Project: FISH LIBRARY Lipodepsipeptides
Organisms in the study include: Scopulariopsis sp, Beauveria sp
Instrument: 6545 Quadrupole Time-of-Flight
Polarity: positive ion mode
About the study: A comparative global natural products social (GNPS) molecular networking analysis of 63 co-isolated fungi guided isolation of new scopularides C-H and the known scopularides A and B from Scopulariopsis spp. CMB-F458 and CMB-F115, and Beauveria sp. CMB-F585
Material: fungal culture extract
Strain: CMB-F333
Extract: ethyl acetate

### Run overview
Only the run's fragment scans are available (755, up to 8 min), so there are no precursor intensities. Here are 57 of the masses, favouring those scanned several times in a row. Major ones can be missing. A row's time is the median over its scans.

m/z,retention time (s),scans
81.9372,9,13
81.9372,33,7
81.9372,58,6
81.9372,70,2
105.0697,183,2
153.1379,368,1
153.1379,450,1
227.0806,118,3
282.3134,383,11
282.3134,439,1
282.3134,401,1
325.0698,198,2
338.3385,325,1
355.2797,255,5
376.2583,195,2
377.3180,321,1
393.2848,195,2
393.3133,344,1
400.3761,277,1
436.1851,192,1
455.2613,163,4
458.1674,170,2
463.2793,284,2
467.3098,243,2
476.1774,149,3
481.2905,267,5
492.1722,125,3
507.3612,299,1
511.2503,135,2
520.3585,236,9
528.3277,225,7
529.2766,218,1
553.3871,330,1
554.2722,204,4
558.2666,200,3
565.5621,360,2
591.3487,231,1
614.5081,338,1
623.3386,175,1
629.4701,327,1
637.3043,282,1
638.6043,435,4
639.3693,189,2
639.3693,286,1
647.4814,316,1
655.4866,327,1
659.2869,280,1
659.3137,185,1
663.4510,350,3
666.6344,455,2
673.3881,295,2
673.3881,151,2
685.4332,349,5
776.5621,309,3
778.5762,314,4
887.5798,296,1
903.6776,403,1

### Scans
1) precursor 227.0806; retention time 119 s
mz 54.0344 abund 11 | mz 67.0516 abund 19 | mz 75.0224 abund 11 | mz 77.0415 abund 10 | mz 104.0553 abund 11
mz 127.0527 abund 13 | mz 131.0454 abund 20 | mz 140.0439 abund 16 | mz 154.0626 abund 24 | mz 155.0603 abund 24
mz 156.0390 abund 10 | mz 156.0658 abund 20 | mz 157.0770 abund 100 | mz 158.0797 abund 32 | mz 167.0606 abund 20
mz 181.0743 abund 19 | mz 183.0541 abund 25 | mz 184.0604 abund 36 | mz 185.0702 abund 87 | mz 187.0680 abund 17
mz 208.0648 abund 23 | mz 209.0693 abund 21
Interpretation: C13H11N2O2+; most likely C13H10N2O2 as [M+H]+. No structure assigned.
Annotated peaks: 54.0344: C3H4N+; 127.0527: C10H7+; 155.0603: C10H7N2+ loss of C3H4O2; 157.0770: C10H9N2+ loss of C3H2O2; 167.0606: C11H7N2+ loss of C2H4O2; 181.0743: C12H9N2+ loss of CH2O2; 183.0541: C11H7N2O+ loss of C2H4O; 185.0702: C11H9N2O+ loss of C2H2O; 209.0693: C13H9N2O+ loss of H2O

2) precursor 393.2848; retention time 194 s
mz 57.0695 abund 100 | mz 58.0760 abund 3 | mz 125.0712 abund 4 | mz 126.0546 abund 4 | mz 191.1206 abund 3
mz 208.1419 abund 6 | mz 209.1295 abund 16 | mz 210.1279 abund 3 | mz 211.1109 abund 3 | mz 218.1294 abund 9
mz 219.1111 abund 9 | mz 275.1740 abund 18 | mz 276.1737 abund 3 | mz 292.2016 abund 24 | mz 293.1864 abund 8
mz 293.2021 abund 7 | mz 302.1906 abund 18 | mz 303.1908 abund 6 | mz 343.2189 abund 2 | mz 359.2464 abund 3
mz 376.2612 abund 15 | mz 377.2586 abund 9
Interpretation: Tentatively CC(C)(C)C(=O)Nc1cc(NC(=O)C(C)(C)C)cc(NC(=O)C(C)(C)C)c1 (C21H33N3O3, [M+NH4]+).
Annotated peaks: 57.0695: C4H9+; 126.0546: C6H8NO2+; 208.1419: C11H18N3O+; 219.1111: C12H15N2O2+; 275.1740: C16H23N2O2+; 292.2016: C16H26N3O2+; 293.1864: C16H25N2O3+; 376.2612: C21H34N3O3+ loss of NH3
Candidates for C21H33N3O3 [M+NH4]+, with the chance of each: CC(C)(C)C(=O)Nc1cc(NC(=O)C(C)(C)C)cc(NC(=O)C(C)(C)C)c1 70%; CC(C)(C)C(=O)Nc1cccc(NC(=O)C(C)(C)C)c1NC(=O)C(C)(C)C 4%; not listed 26%

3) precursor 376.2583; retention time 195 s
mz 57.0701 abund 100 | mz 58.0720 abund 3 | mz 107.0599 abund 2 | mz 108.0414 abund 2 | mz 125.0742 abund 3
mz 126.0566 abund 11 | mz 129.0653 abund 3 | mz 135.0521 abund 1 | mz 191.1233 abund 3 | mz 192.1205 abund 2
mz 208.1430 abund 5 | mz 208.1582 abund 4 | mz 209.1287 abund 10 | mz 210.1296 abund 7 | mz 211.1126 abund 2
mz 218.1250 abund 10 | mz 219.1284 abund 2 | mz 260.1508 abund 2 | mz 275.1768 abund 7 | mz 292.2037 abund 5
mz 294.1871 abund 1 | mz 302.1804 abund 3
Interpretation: Elutes with scan 2, and the two masses fit one molecule, C21H33N3O3, as [M+NH4]+ there and [M+H]+ here. [M+H]+ of C21H33N3O3, probably CC(C)(C)C(=O)Nc1cc(NC(=O)C(C)(C)C)cc(NC(=O)C(C)(C)C)c1. Likely class: Benzene and substituted derivatives.
Annotated peaks: 57.0701: C4H9+ from *C(C)(C)C; 208.1430: C11H18N3O+; 209.1287: C11H17N2O2+; 275.1768: C16H23N2O2+ from *c1cc(NC(=O)C(C)(C)C)cc(NC(=O)C(C)(C)C)c1
Candidates for C21H33N3O3 [M+H]+, with the chance of each: CC(C)(C)C(=O)Nc1cc(NC(=O)C(C)(C)C)cc(NC(=O)C(C)(C)C)c1 71%; not listed 29%

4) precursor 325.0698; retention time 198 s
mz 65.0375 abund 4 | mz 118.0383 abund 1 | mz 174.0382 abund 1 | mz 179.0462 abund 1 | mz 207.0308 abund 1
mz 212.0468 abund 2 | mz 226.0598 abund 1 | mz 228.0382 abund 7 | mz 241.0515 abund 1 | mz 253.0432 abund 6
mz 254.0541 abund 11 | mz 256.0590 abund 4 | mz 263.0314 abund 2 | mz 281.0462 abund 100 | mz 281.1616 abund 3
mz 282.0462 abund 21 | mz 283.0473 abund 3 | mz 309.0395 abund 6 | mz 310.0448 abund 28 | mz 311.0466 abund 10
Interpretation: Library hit: Sterigmatocystin; C18H12O6; [M+H]+; COc1cc2c(c3oc4cccc(O)c4c(=O)c13)C1C=COC1O2. No standard was run, so an isomer is possible. Belongs to Phenylpropanoids and polyketides / Sterigmatocystins.
Annotated peaks: 241.0515: C14H9O4+ loss of C4H4O2; 281.0462: C16H9O5+ loss of C2H4O; 309.0395: C17H9O6+ loss of CH4

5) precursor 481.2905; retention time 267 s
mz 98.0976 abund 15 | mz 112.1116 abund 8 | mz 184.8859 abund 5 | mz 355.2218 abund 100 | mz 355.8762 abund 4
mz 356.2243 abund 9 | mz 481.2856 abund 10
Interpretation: C28H42NaO5+; most likely C28H42O5 as [M+Na]+. No structure assigned. Likely class: Prenol lipids. This scan alone may not settle the call.
Candidates for C28H42O5 [M+Na]+, with the chance of each: Chaxine B, CC(C)C(C)C=CC(C)C1CCC2C(=CC(=O)OC3(C)CCC(O)CC3=O)C(=O)CCC21C 29%; CC(C)C(C)C=CC(C)C1CCC2C(=CC(=O)OC3CCC(C)(O)C(=O)C3)C(=O)CCC21C 4%; not listed 67%

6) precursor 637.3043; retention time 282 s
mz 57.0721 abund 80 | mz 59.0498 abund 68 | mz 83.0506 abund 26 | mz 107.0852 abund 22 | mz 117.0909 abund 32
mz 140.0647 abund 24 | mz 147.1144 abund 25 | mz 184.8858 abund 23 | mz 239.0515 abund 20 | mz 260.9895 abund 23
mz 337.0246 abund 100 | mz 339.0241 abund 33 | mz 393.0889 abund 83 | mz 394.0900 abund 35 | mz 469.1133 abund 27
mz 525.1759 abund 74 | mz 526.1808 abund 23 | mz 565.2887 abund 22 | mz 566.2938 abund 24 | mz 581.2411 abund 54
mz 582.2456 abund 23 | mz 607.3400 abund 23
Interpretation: Tentatively CC(C)(C)c1ccc(OP2(=O)OCC3(CO2)COP(=O)(Oc2ccc(C(C)(C)C)cc2C(C)(C)C)OC3)c(C(C)(C)C)c1 (C33H50O8P2, [M+H]+). This scan alone may not settle the call.
Annotated peaks: 59.0498: C3H7O+; 83.0506: C5H7O+; 107.0852: C8H11+; 117.0909: C6H13O2+; 260.9895: C5H11O8P2+; 393.0889: C15H23O8P2+; 469.1133: C21H27O8P2+; 525.1759: C25H35O8P2+; 581.2411: C29H43O8P2+ loss of C4H8
Candidates for C33H50O8P2 [M+H]+, with the chance of each: CC(C)(C)c1ccc(OP2(=O)OCC3(CO2)COP(=O)(Oc2ccc(C(C)(C)C)cc2C(C)(C)C)OC3)c(C(C)(C)C)c1 60%; not listed 40%

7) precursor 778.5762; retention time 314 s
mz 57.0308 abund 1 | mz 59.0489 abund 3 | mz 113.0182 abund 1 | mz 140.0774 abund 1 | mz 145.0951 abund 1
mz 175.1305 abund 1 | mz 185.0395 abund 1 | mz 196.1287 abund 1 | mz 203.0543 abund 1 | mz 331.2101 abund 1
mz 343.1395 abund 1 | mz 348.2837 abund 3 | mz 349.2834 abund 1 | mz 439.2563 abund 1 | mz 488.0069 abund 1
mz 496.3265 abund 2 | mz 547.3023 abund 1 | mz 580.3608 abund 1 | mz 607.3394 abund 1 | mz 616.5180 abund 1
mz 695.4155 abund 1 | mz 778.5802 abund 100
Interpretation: A weak lead: HexCer 37:2;O3, C43H81NO9, [M+Na]+.
Annotated peaks: 59.0489: C3H7O+; 175.1305: C9H19O3+; 196.1287: C9H19NNaO2+; 343.1395: C16H23O8+; 348.2837: C20H39NNaO2+; 778.5802: C43H81NNaO9+ precursor

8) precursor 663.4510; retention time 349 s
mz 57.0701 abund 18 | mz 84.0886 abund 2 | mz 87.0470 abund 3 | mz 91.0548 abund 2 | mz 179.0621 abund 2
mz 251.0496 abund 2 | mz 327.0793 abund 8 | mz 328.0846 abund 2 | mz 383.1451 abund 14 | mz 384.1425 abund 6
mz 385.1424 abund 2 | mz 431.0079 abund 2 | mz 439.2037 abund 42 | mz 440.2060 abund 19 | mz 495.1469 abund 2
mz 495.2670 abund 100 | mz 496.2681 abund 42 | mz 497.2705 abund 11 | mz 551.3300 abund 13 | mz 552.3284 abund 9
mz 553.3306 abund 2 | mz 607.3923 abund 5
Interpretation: Level 3: C42H63O4P | [M+H]+ | Tris(2,4-di-tert-butylphenyl)phosphate or isomer | CC(C)(C)c1ccc(OP(=O)(Oc2ccc(C(C)(C)C)cc2C(C)(C)C)Oc2ccc(C(C)(C)C)cc2C(C)(C)C)c(C(C)(C)C)c1.
Annotated peaks: 439.2037: C26H32O4P+; 495.2670: C30H40O4P+; 551.3300: C34H48O4P+; 607.3923: C38H56O4P+ loss of C4H8

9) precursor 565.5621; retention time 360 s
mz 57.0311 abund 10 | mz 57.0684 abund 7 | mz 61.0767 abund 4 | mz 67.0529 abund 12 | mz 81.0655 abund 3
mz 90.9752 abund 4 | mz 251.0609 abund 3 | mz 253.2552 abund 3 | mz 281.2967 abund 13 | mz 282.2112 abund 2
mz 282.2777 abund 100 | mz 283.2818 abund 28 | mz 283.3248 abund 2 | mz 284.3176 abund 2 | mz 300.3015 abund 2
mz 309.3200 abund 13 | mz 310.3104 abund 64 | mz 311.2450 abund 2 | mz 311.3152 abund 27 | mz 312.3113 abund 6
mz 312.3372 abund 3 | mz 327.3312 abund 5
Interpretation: [M+H]+ of C36H72N2O2; probably N-[2-(hexadecanoylamino)ethyl]octadecanamide, CCCCCCCCCCCCCCCCCC(=O)NCCNC(=O)CCCCCCCCCCCCCCC or a near isomer.
Annotated peaks: 57.0684: C4H9+; 67.0529: C5H7+; 281.2967: C18H37N2+; 282.2777: C18H36NO+; 310.3104: C20H40NO+

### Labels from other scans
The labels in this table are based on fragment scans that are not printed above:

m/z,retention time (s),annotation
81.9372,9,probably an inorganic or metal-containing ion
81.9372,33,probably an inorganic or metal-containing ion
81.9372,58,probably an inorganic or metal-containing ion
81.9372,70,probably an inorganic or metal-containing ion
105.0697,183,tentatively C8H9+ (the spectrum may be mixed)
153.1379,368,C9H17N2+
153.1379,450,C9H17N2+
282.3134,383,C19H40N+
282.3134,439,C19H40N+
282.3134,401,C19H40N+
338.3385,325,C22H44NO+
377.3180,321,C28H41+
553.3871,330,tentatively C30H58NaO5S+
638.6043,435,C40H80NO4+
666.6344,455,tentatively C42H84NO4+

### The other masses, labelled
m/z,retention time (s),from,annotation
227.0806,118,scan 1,probably C13H10N2O2 [M+H]+
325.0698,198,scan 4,"putatively Sterigmatocystin, C18H12O6 [M+H]+"
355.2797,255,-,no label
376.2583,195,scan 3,"likely CC(C)(C)C(=O)Nc1cc(NC(=O)C(C)(C)C)cc(NC(=O)C(C)(C)C)c1, C21H33N3O3 [M+H]+, usually a lab contaminant"
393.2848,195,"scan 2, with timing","probably [M+NH4]+ of the molecule that gives 376.2583 (C21H33N3O3), usually a lab contaminant"
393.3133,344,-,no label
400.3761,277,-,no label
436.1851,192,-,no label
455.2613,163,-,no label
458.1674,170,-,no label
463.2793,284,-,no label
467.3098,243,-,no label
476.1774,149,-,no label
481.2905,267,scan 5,probably C28H42O5 [M+Na]+
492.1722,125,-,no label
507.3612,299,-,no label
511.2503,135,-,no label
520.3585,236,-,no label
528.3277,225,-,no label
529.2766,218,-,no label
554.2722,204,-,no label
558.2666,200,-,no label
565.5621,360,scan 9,"likely N-[2-(hexadecanoylamino)ethyl]octadecanamide or an isomer, C36H72N2O2 [M+H]+, usually a lab contaminant"
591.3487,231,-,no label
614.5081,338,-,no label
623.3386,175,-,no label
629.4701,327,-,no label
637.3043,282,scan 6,"tentatively CC(C)(C)c1ccc(OP2(=O)OCC3(CO2)COP(=O)(Oc2ccc(C(C)(C)C)cc2C(C)(C)C)OC3)c(C(C)(C)C)c1, C33H50O8P2 [M+H]+, usually a lab contaminant"
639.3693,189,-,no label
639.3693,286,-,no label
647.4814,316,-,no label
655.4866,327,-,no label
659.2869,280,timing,"probably [M+Na]+ of the molecule that gives 637.3043 (C33H50O8P2), usually a lab contaminant"
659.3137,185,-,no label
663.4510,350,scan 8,"tentatively Tris(2,4-di-tert-butylphenyl)phosphate or an isomer, C42H63O4P [M+H]+, usually a lab contaminant"
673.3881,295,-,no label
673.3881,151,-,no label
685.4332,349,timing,"probably [M+Na]+ of the molecule that gives 663.4510 (tentatively Tris(2,4-di-tert-butylphenyl)phosphate or an isomer), usually a lab contaminant"
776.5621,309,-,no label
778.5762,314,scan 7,"tentatively HexCer 37:2;O3, C43H81NO9 [M+Na]+"
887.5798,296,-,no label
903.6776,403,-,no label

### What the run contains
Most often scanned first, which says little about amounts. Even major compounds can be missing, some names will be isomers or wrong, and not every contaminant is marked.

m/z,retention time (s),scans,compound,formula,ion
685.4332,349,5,"tentatively Tris(2,4-di-tert-butylphenyl)phosphate or an isomer, usually a lab contaminant",C42H63O4P,probably [M+Na]+
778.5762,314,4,tentatively HexCer 37:2;O3,C43H81NO9,[M+Na]+
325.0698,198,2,putatively Sterigmatocystin,C18H12O6,[M+H]+
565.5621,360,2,"likely N-[2-(hexadecanoylamino)ethyl]octadecanamide or an isomer, usually a lab contaminant",C36H72N2O2,[M+H]+
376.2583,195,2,"likely CC(C)(C)C(=O)Nc1cc(NC(=O)C(C)(C)C)cc(NC(=O)C(C)(C)C)c1, usually a lab contaminant",C21H33N3O3,[M+H]+
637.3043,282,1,"tentatively CC(C)(C)c1ccc(OP2(=O)OCC3(CO2)COP(=O)(Oc2ccc(C(C)(C)C)cc2C(C)(C)C)OC3)c(C(C)(C)C)c1, usually a lab contaminant",C33H50O8P2,[M+H]+